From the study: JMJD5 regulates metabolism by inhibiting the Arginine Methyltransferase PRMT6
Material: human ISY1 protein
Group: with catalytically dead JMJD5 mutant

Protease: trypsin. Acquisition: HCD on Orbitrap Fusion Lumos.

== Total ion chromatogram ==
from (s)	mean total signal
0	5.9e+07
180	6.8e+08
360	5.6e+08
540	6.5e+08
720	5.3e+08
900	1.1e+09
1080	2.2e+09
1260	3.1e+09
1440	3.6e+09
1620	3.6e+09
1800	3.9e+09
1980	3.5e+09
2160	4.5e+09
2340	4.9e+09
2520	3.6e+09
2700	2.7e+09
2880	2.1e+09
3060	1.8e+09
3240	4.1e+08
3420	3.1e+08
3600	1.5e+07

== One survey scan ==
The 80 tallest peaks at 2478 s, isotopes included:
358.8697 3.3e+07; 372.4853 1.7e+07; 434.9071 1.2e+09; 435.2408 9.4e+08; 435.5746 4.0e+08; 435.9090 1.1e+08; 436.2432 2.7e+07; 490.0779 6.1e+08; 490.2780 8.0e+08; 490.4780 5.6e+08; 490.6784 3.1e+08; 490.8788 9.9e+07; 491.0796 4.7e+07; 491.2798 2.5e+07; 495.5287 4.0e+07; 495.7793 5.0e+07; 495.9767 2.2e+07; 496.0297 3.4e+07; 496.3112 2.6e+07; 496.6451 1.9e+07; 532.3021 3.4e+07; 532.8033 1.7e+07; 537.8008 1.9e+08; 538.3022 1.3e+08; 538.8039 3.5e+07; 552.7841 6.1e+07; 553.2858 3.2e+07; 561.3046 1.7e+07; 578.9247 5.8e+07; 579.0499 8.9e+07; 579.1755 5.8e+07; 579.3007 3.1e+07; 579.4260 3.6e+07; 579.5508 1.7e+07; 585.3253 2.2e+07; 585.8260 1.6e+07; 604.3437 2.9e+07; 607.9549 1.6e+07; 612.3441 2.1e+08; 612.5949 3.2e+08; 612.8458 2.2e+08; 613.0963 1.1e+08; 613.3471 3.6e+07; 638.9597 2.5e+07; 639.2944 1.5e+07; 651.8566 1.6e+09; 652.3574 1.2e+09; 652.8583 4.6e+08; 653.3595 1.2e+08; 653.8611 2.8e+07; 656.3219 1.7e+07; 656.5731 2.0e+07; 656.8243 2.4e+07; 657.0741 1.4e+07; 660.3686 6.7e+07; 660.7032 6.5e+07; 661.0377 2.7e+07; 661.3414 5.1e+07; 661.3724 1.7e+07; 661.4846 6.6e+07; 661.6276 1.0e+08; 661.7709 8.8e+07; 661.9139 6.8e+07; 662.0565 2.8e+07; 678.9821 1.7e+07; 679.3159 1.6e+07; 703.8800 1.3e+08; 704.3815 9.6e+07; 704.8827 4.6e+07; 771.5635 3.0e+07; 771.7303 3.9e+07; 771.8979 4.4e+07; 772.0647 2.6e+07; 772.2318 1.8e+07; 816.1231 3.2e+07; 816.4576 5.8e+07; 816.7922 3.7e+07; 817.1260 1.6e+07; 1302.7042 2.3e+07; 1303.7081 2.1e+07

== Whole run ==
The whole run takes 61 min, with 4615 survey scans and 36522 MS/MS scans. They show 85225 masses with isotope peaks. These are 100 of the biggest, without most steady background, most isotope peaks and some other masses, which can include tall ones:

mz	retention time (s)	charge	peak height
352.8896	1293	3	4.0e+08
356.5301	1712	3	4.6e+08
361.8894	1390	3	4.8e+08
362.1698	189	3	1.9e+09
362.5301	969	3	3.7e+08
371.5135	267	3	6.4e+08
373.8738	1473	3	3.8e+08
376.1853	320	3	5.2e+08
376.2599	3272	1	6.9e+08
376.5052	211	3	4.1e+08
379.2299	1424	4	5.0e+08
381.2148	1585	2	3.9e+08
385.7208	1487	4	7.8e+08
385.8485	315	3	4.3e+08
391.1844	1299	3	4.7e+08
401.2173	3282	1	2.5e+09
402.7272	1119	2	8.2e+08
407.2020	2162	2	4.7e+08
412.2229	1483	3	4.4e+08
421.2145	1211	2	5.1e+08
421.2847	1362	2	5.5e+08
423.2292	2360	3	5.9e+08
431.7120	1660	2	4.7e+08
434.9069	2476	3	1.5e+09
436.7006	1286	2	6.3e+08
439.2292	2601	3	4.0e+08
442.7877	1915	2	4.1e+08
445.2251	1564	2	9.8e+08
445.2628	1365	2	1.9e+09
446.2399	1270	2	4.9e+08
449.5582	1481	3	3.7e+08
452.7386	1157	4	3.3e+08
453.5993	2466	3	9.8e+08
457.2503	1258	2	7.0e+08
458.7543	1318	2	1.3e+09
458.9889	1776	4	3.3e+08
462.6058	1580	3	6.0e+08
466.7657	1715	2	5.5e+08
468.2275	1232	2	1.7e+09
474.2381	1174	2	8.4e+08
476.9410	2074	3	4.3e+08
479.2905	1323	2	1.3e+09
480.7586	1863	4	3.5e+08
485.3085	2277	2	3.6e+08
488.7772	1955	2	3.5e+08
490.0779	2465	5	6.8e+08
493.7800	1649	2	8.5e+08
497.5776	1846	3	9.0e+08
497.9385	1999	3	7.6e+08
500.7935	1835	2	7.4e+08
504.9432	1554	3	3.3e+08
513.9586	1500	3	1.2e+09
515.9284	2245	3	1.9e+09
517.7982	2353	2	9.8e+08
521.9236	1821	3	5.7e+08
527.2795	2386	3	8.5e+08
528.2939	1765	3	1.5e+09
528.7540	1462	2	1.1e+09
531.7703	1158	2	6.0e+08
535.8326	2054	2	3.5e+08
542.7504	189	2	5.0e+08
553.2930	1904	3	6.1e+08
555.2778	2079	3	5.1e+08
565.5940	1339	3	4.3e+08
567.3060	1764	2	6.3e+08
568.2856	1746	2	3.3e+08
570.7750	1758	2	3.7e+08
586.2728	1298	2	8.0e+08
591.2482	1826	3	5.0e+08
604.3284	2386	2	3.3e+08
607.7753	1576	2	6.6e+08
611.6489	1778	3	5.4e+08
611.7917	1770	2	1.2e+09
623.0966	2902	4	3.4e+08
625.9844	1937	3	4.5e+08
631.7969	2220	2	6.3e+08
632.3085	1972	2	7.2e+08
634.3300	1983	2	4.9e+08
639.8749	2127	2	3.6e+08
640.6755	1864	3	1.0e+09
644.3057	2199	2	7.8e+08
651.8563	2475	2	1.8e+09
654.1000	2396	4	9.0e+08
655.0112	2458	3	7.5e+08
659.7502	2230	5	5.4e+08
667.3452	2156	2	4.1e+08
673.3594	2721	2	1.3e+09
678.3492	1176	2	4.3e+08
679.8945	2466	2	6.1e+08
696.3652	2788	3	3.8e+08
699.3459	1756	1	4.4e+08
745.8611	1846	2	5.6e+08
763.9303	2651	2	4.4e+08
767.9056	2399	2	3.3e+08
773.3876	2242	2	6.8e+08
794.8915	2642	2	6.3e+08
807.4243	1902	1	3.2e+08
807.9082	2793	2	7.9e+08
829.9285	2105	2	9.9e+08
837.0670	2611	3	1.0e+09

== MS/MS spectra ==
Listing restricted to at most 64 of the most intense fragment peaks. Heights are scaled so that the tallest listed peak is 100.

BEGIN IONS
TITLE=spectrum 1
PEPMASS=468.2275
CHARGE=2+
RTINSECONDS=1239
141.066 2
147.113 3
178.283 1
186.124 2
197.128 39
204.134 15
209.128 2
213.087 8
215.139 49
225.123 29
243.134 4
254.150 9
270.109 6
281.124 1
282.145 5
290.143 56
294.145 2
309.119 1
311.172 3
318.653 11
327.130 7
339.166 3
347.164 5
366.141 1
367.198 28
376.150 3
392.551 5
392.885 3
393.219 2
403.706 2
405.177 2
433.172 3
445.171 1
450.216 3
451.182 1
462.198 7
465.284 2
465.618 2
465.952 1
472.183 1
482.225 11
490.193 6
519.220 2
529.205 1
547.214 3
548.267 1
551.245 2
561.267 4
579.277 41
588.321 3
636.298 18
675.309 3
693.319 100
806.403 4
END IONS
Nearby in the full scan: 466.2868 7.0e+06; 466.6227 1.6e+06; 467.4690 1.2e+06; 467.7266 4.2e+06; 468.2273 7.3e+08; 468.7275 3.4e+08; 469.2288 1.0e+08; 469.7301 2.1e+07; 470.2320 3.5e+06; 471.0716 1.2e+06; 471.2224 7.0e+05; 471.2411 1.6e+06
Top hit: ELGGPDYGK
Match confidence: very strong
Runners-up: none
Annotated peaks: y_7 = 693.32; y_5++ = 290.14; a_2 = 215.14; y_5 = 579.28; b_2-H2O = 225.12; y_3 = 367.20; y_6 = 636.30; y_2 = 204.13; y_4 = 482.23; y_6++ = 318.65; internal PD = 213.09; internal GGPD = 327.13; internal GPD = 270.11; b_3-H2O = 282.15; y_7++ = 347.16; b_2 = 243.13; y_5-H2O = 561.27; y_8 = 806.40; y_7-H2O = 675.31; b_4-H2O = 339.17; internal PDY = 376.15; y_1 = 147.11; internal GPDY = 433.17; y_8++ = 403.71; y_2-H2O = 186.12; b_6-H2O = 551.25

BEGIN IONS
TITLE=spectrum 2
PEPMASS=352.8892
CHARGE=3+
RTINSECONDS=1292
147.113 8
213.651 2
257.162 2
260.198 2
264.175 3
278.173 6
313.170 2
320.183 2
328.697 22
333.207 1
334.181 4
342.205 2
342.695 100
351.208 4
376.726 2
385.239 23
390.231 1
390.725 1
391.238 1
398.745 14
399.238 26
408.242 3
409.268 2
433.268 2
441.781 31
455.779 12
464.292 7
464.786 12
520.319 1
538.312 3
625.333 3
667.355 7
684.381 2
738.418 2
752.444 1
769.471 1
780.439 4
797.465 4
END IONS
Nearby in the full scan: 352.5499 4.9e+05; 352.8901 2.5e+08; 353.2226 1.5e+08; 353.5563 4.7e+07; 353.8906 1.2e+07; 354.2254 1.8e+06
Top hit: RLREEILK
Match confidence: moderate
Runners-up: RLREELLK [very weak]
Mass alone cannot separate the I and L versions.
Annotated peaks (top candidate): b_5++ = 342.70; b_6++ = 399.24; b_7++ = 455.78; y_1 = 147.11; b_5-NH3 = 667.36; b_4++ = 278.17; b_5-NH3++ = 334.18; b_6 = 797.47; b_6-NH3 = 780.44; b_4-NH3 = 538.31; b_3++ = 213.65; y_2 = 260.20; b_5 = 684.38; b_3-NH3 = 409.27; a_6 = 769.47; b_6-H2O++ = 390.23; b_6-NH3++ = 390.73

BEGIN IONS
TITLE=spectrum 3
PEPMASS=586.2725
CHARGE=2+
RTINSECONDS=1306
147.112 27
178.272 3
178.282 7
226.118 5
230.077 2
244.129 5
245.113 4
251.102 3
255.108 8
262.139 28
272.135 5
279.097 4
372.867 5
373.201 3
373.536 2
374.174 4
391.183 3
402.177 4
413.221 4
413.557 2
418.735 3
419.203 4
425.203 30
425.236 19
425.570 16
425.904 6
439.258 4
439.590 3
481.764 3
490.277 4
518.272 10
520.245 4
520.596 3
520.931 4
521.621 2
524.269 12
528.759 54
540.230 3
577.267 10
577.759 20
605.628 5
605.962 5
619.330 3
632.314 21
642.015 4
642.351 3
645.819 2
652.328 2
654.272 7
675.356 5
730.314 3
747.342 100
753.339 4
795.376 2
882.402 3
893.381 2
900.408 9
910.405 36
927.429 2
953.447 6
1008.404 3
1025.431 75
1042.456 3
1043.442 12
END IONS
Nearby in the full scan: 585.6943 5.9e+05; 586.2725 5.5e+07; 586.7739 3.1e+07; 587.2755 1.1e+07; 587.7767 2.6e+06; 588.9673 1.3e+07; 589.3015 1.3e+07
Top hit: DRFVNDYDK
Match confidence: very strong
Runners-up: none
Annotated peaks: b_6 = 747.34; b_8 = 1025.43; y_8++ = 528.76; b_7 = 910.41; y_3 = 425.20; y_2 = 262.14; y_1 = 147.11; b_5 = 632.31; parent-NH3++ = 577.76; b_4 = 518.27; parent-H2O++ = 577.27; y_7 = 900.41; b_2-NH3 = 255.11; y_5 = 654.27; y_2-H2O = 244.13; b_2 = 272.14; y_6 = 753.34; a_4 = 490.28; b_6++ = 374.17; y_2-NH3 = 245.11; b_3 = 419.20; b_3-NH3 = 402.18; internal DY = 279.10; y_8-NH3++ = 520.25; y_7-H2O = 882.40; b_6-NH3 = 730.31; y_4 = 540.23; internal DY-CO = 251.10; b_8-NH3 = 1008.40; b_7-NH3 = 893.38; internal ND = 230.08

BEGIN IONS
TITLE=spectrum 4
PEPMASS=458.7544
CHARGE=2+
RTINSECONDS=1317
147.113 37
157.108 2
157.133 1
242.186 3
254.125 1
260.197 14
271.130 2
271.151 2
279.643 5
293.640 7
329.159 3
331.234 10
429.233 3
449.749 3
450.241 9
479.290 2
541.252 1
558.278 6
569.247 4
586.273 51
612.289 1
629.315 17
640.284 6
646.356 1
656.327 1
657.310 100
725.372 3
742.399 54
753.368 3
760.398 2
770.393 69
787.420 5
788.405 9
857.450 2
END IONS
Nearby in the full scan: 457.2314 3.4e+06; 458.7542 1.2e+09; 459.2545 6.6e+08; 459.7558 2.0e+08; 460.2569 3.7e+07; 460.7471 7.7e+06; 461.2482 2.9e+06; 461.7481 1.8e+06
Top hit: RNWEALK
Match confidence: very strong
Runners-up: none
Annotated peaks: b_5 = 657.31; b_6 = 770.39; a_6 = 742.40; b_4 = 586.27; y_1 = 147.11; a_5 = 629.32; y_2 = 260.20; y_3 = 331.23; parent-NH3++ = 450.24; b_4++ = 293.64; a_4 = 558.28; b_5-NH3 = 640.28; b_4-NH3 = 569.25; b_6-NH3 = 753.37; b_5++ = 329.16; a_3 = 429.23; y_2-H2O = 242.19; parent-H2O++ = 449.75; b_2 = 271.15; y_6 = 760.40; y_5 = 646.36; b_2-NH3 = 254.13

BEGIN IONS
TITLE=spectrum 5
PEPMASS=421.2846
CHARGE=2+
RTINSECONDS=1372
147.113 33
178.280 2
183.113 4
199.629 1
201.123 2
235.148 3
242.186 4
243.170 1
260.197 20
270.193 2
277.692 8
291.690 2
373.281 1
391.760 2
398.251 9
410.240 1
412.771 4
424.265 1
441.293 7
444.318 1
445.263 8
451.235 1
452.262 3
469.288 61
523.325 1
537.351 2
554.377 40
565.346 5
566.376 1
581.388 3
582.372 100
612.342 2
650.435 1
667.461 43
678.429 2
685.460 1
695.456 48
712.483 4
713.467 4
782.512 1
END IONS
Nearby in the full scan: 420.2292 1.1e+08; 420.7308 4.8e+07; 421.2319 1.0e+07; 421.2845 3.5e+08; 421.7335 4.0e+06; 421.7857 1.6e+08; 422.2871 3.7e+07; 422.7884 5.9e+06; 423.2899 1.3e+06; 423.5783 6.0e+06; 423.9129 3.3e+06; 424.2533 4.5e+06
Top hit: RLQAIIK
Match confidence: weak
Runners-up: RIQALLK [weak]
Mass alone cannot separate the I and L versions.
Annotated peaks (top candidate): b_5 = 582.37; b_4 = 469.29; b_6 = 695.46; a_6 = 667.46; a_5 = 554.38; y_1 = 147.11; y_2 = 260.20; b_3 = 398.25; a_4 = 441.29; b_5-NH3 = 565.35; parent-NH3++ = 412.77; y_2-H2O = 242.19; b_4-NH3 = 452.26; b_4++ = 235.15; b_5++ = 291.69; b_6-NH3 = 678.43; b_2 = 270.19; y_4 = 444.32; y_6 = 685.46; y_3 = 373.28; y_2-NH3 = 243.17

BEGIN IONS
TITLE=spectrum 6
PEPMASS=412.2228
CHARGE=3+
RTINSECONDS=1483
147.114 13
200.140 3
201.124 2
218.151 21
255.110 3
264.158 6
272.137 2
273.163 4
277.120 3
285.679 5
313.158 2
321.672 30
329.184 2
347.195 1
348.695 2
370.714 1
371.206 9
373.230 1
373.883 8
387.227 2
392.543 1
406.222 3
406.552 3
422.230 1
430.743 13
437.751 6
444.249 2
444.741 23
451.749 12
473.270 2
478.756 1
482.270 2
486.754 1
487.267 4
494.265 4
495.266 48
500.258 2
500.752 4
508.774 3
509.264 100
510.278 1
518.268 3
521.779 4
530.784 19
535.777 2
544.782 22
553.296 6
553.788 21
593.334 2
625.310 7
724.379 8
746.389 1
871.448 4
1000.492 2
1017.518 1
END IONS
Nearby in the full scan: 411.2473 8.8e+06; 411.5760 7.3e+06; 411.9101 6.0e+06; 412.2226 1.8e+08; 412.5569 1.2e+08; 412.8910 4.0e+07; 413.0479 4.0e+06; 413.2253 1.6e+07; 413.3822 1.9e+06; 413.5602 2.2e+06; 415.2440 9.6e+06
Top hit: DRVRDVFEAK
Match confidence: very strong
Runners-up: none
Annotated peaks: b_8++ = 509.26; b_5++ = 321.67; b_7++ = 444.74; b_9++ = 544.78; y_2 = 218.15; y_1 = 147.11; b_3 = 371.21; b_6-NH3 = 724.38; y_9+++ = 373.88; b_5-NH3 = 625.31; b_4++ = 264.16; b_7-NH3 = 871.45; b_8-NH3++ = 500.75; y_4 = 494.27; y_2-H2O = 200.14; parent-NH3+++ = 406.55; b_2-NH3 = 255.11; internal FE = 277.12; parent-H2O+++ = 406.22; y_8++ = 482.27; b_8-H2O++ = 500.26; b_5-NH3++ = 313.16; y_2-NH3 = 201.12; y_3-H2O = 329.18; b_9-H2O++ = 535.78; b_8-NH3 = 1000.49; b_2 = 272.14; y_5 = 593.33; b_4-NH3 = 510.28; b_8 = 1017.52; y_3 = 347.20

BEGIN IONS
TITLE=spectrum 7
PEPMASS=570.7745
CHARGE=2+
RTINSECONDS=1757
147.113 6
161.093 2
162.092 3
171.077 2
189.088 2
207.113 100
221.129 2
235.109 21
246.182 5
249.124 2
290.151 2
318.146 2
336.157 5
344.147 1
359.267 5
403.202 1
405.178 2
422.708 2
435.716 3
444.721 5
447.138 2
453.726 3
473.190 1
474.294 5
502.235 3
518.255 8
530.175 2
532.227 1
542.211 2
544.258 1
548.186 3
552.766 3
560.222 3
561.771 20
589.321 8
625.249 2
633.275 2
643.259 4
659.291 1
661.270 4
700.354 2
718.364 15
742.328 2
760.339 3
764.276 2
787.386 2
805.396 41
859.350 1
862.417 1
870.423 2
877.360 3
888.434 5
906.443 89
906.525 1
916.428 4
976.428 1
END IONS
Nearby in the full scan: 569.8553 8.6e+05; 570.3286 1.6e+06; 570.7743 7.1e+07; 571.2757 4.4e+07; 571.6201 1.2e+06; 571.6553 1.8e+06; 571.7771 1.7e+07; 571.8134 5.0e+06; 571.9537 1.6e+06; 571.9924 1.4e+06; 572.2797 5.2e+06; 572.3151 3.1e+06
Top hit: SFTSEDDLVK
Match confidence: very strong
Runners-up: none
Annotated peaks: a_2 = 207.11; y_8 = 906.44; y_7 = 805.40; b_2 = 235.11; parent-H2O++ = 561.77; y_6 = 718.36; y_9-H2O++ = 518.26; y_5 = 589.32; y_1 = 147.11; y_8-H2O++ = 444.72; b_3 = 336.16; y_4 = 474.29; y_2 = 246.18; y_3 = 359.27; y_8-H2O = 888.43; b_8-H2O = 877.36; y_8++ = 453.73; internal SEDD = 447.14; internal TS = 189.09; b_7-H2O = 764.28; y_7-H2O = 787.39; internal FT = 249.12; b_3-H2O = 318.15; internal TS-H2O = 171.08; y_6-H2O = 700.35; internal TS-CO = 161.09; internal FT-CO = 221.13; b_4-H2O = 405.18; y_7++ = 403.20; internal DDL = 344.15; b_9-H2O = 976.43; internal EDDL = 473.19

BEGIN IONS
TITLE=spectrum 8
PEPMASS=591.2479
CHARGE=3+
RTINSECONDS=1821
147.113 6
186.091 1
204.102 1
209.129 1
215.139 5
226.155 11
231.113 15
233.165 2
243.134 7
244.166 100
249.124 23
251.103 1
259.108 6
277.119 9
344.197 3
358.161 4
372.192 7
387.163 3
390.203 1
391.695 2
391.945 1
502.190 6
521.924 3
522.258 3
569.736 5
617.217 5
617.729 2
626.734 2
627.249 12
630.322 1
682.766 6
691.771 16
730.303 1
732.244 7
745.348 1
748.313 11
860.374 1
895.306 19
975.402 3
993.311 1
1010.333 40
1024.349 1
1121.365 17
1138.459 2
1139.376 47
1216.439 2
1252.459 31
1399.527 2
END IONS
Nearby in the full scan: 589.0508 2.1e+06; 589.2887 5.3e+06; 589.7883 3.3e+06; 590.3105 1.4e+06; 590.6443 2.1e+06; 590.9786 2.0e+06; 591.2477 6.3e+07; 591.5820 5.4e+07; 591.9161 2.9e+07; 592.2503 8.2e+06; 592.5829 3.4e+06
Top hit: EFLEDYDDDRDDPK
Match confidence: very strong
Runners-up: none
Annotated peaks: y_2 = 244.17; a_2 = 249.12; y_11++ = 691.77; y_10++ = 627.25; y_2-H2O = 226.16; y_12++ = 748.31; b_2 = 277.12; internal LE = 243.13; b_3-H2O = 372.19; y_1 = 147.11; internal DDDR = 502.19; y_11-H2O++ = 682.77; b_2-H2O = 259.11; y_9++ = 569.74; internal LE-CO = 215.14; internal LED = 358.16; internal DDR = 387.16; y_8 = 975.40; y_9 = 1138.46; y_7 = 860.37; b_3 = 390.20; y_5 = 630.32; y_6 = 745.35

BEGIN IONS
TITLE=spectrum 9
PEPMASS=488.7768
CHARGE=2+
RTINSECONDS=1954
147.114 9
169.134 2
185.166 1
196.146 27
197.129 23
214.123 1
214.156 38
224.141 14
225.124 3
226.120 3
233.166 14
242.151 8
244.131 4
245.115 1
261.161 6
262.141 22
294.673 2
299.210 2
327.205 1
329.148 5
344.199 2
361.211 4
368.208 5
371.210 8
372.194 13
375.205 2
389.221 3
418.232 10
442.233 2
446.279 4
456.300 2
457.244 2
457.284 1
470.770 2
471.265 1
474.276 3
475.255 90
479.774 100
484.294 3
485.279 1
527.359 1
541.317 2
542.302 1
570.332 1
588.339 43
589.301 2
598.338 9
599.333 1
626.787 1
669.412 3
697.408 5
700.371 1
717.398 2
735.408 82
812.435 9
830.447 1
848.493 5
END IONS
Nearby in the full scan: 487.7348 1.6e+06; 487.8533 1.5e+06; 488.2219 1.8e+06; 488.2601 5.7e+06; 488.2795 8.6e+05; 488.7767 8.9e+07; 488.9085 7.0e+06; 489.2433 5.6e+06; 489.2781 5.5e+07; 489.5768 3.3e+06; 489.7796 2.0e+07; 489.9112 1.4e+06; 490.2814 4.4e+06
Top hit: QIFLGGVDK
Match confidence: very strong
Runners-up: none
Annotated peaks: parent-H2O++ = 479.77; y_5 = 475.26; y_7 = 735.41; y_6 = 588.34; a_2 = 214.16; y_2 = 262.14; b_2-H2O = 224.14; internal IF-CO = 233.17; b_3-NH3 = 372.19; y_4 = 418.23; b_8-H2O = 812.44; y_1 = 147.11; b_6-H2O = 598.34; b_2 = 242.15; b_3-H2O = 371.21; internal IF = 261.16; y_7++ = 368.21; y_8 = 848.49; internal GGVD = 329.15; b_7-H2O = 697.41; y_3 = 361.21; y_2-H2O = 244.13; b_4-H2O = 484.29; b_2-NH3 = 225.12; b_3 = 389.22; internal FLGG = 375.21; b_5-H2O = 541.32; y_6++ = 294.67; y_7-H2O = 717.40; y_5-H2O = 457.24; b_8 = 830.45; b_4-NH3 = 485.28; y_2-NH3 = 245.12; internal LGGV = 327.21; b_5-NH3 = 542.30; y_6-H2O = 570.33

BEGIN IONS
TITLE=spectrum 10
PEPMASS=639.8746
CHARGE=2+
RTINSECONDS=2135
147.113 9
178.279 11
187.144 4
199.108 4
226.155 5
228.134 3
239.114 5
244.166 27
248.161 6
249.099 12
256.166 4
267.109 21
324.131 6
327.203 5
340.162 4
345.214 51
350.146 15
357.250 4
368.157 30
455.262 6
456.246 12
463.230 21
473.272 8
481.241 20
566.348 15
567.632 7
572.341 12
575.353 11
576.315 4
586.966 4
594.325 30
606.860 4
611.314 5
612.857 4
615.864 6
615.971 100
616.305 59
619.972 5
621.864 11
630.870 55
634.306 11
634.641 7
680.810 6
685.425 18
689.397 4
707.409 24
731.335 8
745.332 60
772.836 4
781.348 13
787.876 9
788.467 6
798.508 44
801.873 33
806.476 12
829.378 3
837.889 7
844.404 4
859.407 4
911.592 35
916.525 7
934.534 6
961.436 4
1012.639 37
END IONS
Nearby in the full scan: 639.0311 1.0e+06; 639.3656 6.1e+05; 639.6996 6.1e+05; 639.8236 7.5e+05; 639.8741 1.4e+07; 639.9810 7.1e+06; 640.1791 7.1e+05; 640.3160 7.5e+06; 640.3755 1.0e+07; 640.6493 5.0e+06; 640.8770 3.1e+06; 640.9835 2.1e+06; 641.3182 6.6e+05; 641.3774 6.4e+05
Top hit: [Acetyl]-SHTILLVQPTK
Match confidence: very strong
Runners-up: none
Annotated peaks: parent-H2O++ = 630.87; y_3 = 345.21; y_7 = 798.51; y_9 = 1012.64; y_8 = 911.59; b_5 = 594.33; b_3 = 368.16; b_6 = 707.41; b_4-H2O = 463.23; b_2 = 267.11; b_4 = 481.24; y_6 = 685.43; b_3-H2O = 350.15; y_10-H2O++ = 566.35; b_7 = 806.48; y_4-NH3 = 456.25; y_5 = 572.34; b_2-H2O = 249.10; y_10++ = 575.35; y_1 = 147.11; y_4 = 473.27; b_8-H2O = 916.53; b_8 = 934.53; y_2 = 248.16; y_4-H2O = 455.26; b_7-H2O = 788.47; a_2 = 239.11; y_3-H2O = 327.20; a_3 = 340.16; b_6-H2O = 689.40; internal PT = 199.11; b_5-H2O = 576.32; internal VQ = 228.13

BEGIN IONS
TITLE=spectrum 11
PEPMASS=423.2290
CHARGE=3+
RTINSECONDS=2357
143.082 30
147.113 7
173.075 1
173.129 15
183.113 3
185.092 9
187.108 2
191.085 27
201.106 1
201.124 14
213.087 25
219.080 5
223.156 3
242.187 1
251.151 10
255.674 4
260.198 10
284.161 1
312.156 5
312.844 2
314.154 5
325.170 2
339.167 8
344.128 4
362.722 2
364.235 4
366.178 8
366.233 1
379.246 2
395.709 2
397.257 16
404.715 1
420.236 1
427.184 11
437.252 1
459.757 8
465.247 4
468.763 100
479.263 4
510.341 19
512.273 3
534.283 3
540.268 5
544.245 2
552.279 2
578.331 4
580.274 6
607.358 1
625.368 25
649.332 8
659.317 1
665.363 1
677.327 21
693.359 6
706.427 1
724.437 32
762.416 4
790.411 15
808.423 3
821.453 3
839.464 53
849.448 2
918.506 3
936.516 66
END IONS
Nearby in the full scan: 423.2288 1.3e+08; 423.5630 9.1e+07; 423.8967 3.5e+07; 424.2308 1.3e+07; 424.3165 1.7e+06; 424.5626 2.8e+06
Top hit: ISMPDVDLHLK
Match confidence: weak
Runners-up: ISMPDVDLHIK [weak]
Mass alone cannot separate the I and L versions.
Annotated peaks (top candidate): y_8++ = 468.76; y_8 = 936.52; y_7 = 839.46; y_6 = 724.44; internal SM-CO = 191.09; y_5 = 625.37; internal PD = 213.09; internal PDVDLH = 677.33; y_4 = 510.34; y_3 = 397.26; a_2 = 173.13; b_2 = 201.12; internal PDVD = 427.18; internal LH = 251.15; y_2 = 260.20; internal PD-CO = 185.09; internal DLH = 366.18; y_8-H2O++ = 459.76; y_1 = 147.11; internal PDVDL = 540.27; b_3-H2O = 314.15; internal SM = 219.08; internal PDV = 312.16; internal DLHL = 479.26; internal VDLH = 465.25; internal MPD = 344.13; internal LHL = 364.24; y_4++ = 255.67; y_8-H2O = 918.51; y_9++ = 534.28; internal LH-CO = 223.16; y_7-H2O = 821.45; b_2-H2O = 183.11; b_10-H2O++ = 552.28; y_6++ = 362.72; b_5 = 544.25; y_8+++ = 312.84; y_3-H2O = 379.25; y_6-H2O = 706.43; y_2-H2O = 242.19; y_7++ = 420.24; y_5-H2O = 607.36

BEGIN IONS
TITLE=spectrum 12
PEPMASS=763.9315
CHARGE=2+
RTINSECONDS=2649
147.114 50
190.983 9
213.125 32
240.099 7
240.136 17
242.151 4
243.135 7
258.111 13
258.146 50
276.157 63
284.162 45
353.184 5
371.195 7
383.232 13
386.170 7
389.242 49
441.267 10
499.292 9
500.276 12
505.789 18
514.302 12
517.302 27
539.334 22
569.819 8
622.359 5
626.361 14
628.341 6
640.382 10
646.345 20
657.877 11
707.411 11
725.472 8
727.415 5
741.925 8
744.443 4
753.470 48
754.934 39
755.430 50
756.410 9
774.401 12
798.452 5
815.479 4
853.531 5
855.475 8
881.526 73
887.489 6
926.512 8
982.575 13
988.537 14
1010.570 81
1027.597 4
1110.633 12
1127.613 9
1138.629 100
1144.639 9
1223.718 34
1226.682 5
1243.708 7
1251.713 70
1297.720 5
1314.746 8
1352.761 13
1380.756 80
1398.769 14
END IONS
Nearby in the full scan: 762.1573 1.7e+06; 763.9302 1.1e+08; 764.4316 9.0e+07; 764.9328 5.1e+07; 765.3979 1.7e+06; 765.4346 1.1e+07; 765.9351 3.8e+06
Top hit: [Acetyl]-AVAVRTLQEQLEK
Match confidence: very strong
Runners-up: none
Annotated peaks: b_10 = 1138.63; b_9 = 1010.57; b_12 = 1380.76; b_8 = 881.53; b_11 = 1251.71; y_2 = 276.16; y_2-H2O = 258.15; parent-H2O++ 13C = 755.43; y_1 = 147.11; y_3 = 389.24; b_7 = 753.47; b_3 = 284.16; parent-H2O++ = 754.93; a_11 = 1223.72; b_2 = 213.13; y_4 = 517.30; b_5 = 539.33; y_5 = 646.35; b_9++ = 505.79; y_8 = 988.54; b_11++ = 626.36; b_4 = 383.23; a_9 = 982.58; a_12 = 1352.76; internal QE = 258.11; y_6 = 774.40; y_4-NH3 = 500.28; a_10 = 1110.63; y_11++ = 657.88; y_12++ = 707.41; b_8++ = 441.27; b_6 = 640.38; y_4-H2O = 499.29; y_9 = 1144.64; y_9-NH3 = 1127.61; y_11 = 1314.75; b_10++ = 569.82; a_7 = 725.47; internal QEQ = 386.17; internal LE = 243.14; internal LQE = 371.20; internal QE-H2O = 240.10; y_10 = 1243.71; y_7 = 887.49; a_8 = 853.53; internal LQE-H2O = 353.18; y_11-NH3 = 1297.72; y_10-NH3 = 1226.68; y_10++ = 622.36; internal LQ = 242.15

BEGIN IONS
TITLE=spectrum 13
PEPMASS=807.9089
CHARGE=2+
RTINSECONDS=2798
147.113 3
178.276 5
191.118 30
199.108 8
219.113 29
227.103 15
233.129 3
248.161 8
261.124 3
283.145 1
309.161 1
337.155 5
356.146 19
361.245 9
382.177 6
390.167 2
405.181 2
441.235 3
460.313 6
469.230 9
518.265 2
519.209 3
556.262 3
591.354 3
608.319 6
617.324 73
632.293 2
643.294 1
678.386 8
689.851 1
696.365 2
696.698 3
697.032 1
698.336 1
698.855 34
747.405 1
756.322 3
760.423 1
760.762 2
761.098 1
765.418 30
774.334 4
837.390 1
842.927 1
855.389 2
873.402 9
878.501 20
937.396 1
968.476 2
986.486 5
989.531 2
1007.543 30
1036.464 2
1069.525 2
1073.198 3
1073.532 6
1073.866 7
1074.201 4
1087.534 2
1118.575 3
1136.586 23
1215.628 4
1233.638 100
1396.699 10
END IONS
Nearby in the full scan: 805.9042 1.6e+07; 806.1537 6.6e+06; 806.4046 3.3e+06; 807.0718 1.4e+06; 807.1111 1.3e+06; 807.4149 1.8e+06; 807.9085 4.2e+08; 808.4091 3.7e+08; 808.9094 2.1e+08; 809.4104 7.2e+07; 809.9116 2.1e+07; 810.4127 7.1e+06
Top hit: AFYPEEISSMVLTK
Match confidence: very strong
Runners-up: none
Annotated peaks: y_11 = 1233.64; y_11++ = 617.32; y_12++ = 698.86; y_9 = 1007.54; a_2 = 191.12; y_7 = 765.42; b_2 = 219.11; y_10 = 1136.59; y_8 = 878.50; internal PEE = 356.15; internal PE = 227.10; y_12 = 1396.70; internal PEEI = 469.23; y_3 = 361.25; y_6 = 678.39; y_2 = 248.16; internal PE-CO = 199.11; b_3 = 382.18; y_11-H2O++ = 608.32; y_4 = 460.31; y_11-H2O = 1215.63; internal YPEE = 519.21; y_5 = 591.35; y_10-H2O = 1118.58; y_1 = 147.11; internal PEEIS = 556.26; internal YP = 261.12; internal YP-CO = 233.13; internal YPE = 390.17; y_9-H2O = 989.53; internal SSMV = 405.18; y_12-H2O++ = 689.85; y_7-H2O = 747.41; internal PEEISS = 643.29

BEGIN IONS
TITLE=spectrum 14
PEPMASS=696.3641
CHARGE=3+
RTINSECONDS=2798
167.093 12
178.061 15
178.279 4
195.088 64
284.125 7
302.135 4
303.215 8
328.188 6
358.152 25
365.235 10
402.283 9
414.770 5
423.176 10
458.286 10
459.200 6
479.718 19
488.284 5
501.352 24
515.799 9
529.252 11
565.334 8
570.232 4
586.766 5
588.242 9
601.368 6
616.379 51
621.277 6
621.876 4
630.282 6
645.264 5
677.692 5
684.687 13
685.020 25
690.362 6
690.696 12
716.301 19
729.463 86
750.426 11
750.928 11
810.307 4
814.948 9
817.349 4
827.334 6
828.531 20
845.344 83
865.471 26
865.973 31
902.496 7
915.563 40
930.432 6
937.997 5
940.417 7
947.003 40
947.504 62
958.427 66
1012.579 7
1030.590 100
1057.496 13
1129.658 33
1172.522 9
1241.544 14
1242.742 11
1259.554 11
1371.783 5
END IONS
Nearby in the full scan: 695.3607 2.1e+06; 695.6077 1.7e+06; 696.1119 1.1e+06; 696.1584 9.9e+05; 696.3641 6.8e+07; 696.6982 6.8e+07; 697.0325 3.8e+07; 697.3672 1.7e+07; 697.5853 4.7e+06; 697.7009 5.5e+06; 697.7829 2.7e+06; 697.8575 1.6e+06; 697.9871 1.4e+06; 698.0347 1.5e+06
Top hit: GHYTEGAELVDSVLDVVRK
Match confidence: very strong
Runners-up: none
Annotated peaks: y_9 = 1030.59; y_6 = 729.46; b_8 = 845.34; b_9 = 958.43; b_2 = 195.09; y_17++ 13C = 947.50; y_5 = 616.38; y_17++ = 947.00; y_8 = 915.56; y_10 = 1129.66; y_16++ 13C = 865.97; y_16++ = 865.47; b_3 = 358.15; y_4 = 501.35; y_7 = 828.53; b_7 = 716.30; b_9++ = 479.72; b_12-H2O = 1241.54; b_10 = 1057.50; a_2 = 167.09; parent-NH3+++ = 690.70; y_14++ 13C = 750.93; b_10++ = 529.25; b_12 = 1259.55; y_14++ = 750.43; y_11 = 1242.74; b_8++ = 423.18; y_8++ = 458.29; y_6++ = 365.24; y_15++ = 814.95; y_9++ = 515.80; b_5 = 588.24; b_11 = 1172.52; y_3 = 402.28; y_10++ = 565.33; y_2 = 303.22; y_9-H2O = 1012.58; internal VDS-H2O = 284.13; b_9-H2O = 940.42; parent-H2O+++ = 690.36; b_12-H2O++ = 621.28; b_4 = 459.20; b_12++ = 630.28; b_8-H2O = 827.33; a_9 = 930.43; internal LVD = 328.19; y_12 = 1371.78; b_6 = 645.26; y_17-H2O++ = 938.00; b_11++ = 586.77; y_7++ = 414.77; y_11++ = 621.88; b_5-H2O = 570.23; a_8 = 817.35; internal VDS = 302.14

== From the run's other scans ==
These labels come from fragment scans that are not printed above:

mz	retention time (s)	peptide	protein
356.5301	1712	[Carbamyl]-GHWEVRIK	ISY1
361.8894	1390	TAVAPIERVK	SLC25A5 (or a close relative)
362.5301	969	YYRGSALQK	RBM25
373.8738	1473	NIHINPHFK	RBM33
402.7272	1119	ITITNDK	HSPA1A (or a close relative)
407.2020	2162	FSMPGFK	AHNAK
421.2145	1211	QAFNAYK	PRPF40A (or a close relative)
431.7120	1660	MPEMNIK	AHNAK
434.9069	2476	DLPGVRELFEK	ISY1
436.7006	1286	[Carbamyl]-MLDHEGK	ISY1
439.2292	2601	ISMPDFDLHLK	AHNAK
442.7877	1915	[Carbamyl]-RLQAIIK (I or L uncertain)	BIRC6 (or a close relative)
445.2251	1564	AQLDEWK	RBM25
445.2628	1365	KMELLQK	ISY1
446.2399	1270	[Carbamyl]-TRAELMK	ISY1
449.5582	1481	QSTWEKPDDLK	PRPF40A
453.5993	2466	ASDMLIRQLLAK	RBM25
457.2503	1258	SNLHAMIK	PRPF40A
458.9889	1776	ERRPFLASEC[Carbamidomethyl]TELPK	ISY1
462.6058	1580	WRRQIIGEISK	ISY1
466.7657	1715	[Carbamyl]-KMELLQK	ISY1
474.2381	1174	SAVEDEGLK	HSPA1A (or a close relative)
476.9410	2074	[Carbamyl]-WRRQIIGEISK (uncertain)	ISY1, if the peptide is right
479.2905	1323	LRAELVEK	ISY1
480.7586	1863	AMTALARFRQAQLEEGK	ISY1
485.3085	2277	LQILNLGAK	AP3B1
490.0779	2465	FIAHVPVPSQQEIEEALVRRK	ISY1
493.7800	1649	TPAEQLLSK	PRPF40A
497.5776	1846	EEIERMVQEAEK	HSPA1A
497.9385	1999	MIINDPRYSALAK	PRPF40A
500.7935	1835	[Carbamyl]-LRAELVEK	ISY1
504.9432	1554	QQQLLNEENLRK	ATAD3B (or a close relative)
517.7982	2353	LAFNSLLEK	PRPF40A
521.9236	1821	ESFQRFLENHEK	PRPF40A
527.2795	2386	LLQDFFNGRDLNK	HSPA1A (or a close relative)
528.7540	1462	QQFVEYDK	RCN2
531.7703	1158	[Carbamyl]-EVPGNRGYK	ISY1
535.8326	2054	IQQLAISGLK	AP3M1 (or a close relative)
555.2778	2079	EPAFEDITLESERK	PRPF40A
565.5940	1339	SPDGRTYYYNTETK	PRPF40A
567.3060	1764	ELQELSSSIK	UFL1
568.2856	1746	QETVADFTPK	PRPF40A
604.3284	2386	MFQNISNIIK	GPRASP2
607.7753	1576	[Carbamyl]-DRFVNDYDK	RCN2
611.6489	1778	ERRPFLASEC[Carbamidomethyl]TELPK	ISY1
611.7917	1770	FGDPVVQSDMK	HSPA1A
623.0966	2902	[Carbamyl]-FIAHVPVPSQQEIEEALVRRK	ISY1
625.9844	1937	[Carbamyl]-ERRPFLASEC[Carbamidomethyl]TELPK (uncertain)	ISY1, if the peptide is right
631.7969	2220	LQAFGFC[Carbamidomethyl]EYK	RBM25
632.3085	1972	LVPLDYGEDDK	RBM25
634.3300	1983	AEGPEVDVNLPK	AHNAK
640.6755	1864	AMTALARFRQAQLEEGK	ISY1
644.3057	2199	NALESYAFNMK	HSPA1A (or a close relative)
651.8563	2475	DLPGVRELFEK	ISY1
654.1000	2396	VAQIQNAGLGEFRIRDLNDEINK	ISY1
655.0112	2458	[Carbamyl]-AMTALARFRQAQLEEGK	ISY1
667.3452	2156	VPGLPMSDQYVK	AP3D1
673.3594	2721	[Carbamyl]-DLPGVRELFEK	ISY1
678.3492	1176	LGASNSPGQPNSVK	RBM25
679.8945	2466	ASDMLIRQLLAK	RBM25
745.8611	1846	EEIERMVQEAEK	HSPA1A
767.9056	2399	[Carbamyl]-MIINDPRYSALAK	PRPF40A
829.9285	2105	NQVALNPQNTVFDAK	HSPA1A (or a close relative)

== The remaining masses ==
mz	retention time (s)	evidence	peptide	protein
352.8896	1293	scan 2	RLREEILK (I or L uncertain)	RBM33 (or a close relative)
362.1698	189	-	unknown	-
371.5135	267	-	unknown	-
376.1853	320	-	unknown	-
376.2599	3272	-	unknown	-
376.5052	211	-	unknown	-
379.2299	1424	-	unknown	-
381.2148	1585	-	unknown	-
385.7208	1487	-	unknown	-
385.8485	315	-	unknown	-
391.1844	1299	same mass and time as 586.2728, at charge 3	DRFVNDYDK	RCN2
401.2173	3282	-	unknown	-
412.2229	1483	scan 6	DRVRDVFEAK	IMPDH2
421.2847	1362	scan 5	RLQAIIK (I or L uncertain)	BIRC6 (or a close relative)
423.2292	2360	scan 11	ISMPDVDLHLK (I or L uncertain)	AHNAK
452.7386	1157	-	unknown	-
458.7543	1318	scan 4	RNWEALK	PRPF40A
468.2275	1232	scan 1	ELGGPDYGK	ISY1
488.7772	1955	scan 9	QIFLGGVDK	SLC25A5 (or a close relative)
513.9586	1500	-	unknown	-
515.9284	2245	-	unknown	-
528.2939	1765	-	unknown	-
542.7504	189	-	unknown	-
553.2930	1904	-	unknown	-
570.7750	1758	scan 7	SFTSEDDLVK	AP3B1
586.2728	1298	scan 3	DRFVNDYDK	RCN2
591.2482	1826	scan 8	EFLEDYDDDRDDPK	RBM25
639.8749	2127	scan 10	[Acetyl]-SHTILLVQPTK	ERH
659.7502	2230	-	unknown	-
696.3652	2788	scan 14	GHYTEGAELVDSVLDVVRK	TUBB (or a close relative)
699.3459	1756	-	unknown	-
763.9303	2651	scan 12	[Acetyl]-AVAVRTLQEQLEK	PNN
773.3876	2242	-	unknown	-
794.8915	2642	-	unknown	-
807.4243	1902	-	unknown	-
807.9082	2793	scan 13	AFYPEEISSMVLTK	HSPA1A (or a close relative)
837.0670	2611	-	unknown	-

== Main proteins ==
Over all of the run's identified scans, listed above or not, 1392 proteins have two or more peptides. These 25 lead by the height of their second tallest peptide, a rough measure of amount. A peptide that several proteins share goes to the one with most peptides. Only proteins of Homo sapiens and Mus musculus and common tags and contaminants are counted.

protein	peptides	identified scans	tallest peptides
Pre-mRNA-splicing factor ISY1 homolog (ISY1, Q9ULR0)	28	322	1.9e+09 1.8e+09 1.7e+09
Heat shock 70 kDa protein 1A (HSPA1A, P0DMV8)	44	307	1.2e+09 9.9e+08 9.0e+08
RNA-binding protein 25 (RBM25, P49756)	51	227	9.8e+08 9.8e+08 7.2e+08
Pre-mRNA-processing factor 40 homolog A (PRPF40A, O75400)	49	213	1.3e+09 9.8e+08 8.5e+08
Reticulocalbin-2 (RCN2, Q14257)	14	124	1.1e+09 8.0e+08 2.2e+08
Neuroblast differentiation-associated protein AHNAK (AHNAK, Q09666)	290	432	5.9e+08 5.0e+08 4.9e+08
ADP/ATP translocase 2 (SLC25A5, P05141)	17	109	5.2e+08 4.8e+08 3.5e+08
RNA-binding protein 33 (RBM33, Q96EV2)	24	54	4.0e+08 3.8e+08 2.4e+08
AP-3 complex subunit beta-1 (AP3B1, O00203)	37	108	3.7e+08 3.6e+08 2.7e+08
Tubulin beta chain (TUBB, P07437)	13	44	3.8e+08 2.9e+08 2.7e+08
AP-3 complex subunit delta-1 (AP3D1, O14617)	41	107	4.1e+08 2.8e+08 2.4e+08
ATPase family AAA domain-containing protein 3B (ATAD3B, Q5T9A4)	19	41	3.3e+08 2.8e+08 1.8e+08
Cyclin-dependent kinase 13 (CDK13, Q14004)	56	136	2.9e+08 2.6e+08 2.0e+08
E3 UFM1-protein ligase 1 (UFL1, O94874)	30	85	6.3e+08 2.6e+08 2.4e+08
G-protein coupled receptor-associated sorting protein 2 (GPRASP2, Q96D09)	27	70	3.3e+08 2.5e+08 2.0e+08
Tubulin alpha-1B chain (TUBA1B, P68363) (or a close relative)	13	69	3.6e+08 2.5e+08 2.4e+08
Electrogenic aspartate/glutamate antiporter SLC25A13, mitochondrial (SLC25A13, Q9UJS0)	21	39	2.5e+08 2.5e+08 1.9e+08
GTPase-activating protein and VPS9 domain-containing protein 1 (GAPVD1, Q14C86)	34	67	3.0e+08 2.4e+08 2.4e+08
Eukaryotic translation initiation factor 4B (EIF4B, P23588)	22	63	2.8e+08 2.4e+08 2.2e+08
Pinin (PNN, Q9H307)	26	53	4.4e+08 2.4e+08 2.3e+08
AP-3 complex subunit mu-1 (AP3M1, Q9Y2T2)	16	51	3.5e+08 2.4e+08 1.8e+08
Elongation factor 1-alpha 1 (EEF1A1, P68104) (or a close relative)	21	48	2.4e+08 2.4e+08 1.8e+08
Eukaryotic initiation factor 4A-III (EIF4A3, P38919)	14	32	2.5e+08 2.4e+08 1.9e+08
Enhancer of rudimentary homolog (ERH, P84090)	4	7	3.6e+08 2.3e+08 9.7e+07
Afadin (AFDN, P55196)	53	119	2.7e+08 2.2e+08 2.1e+08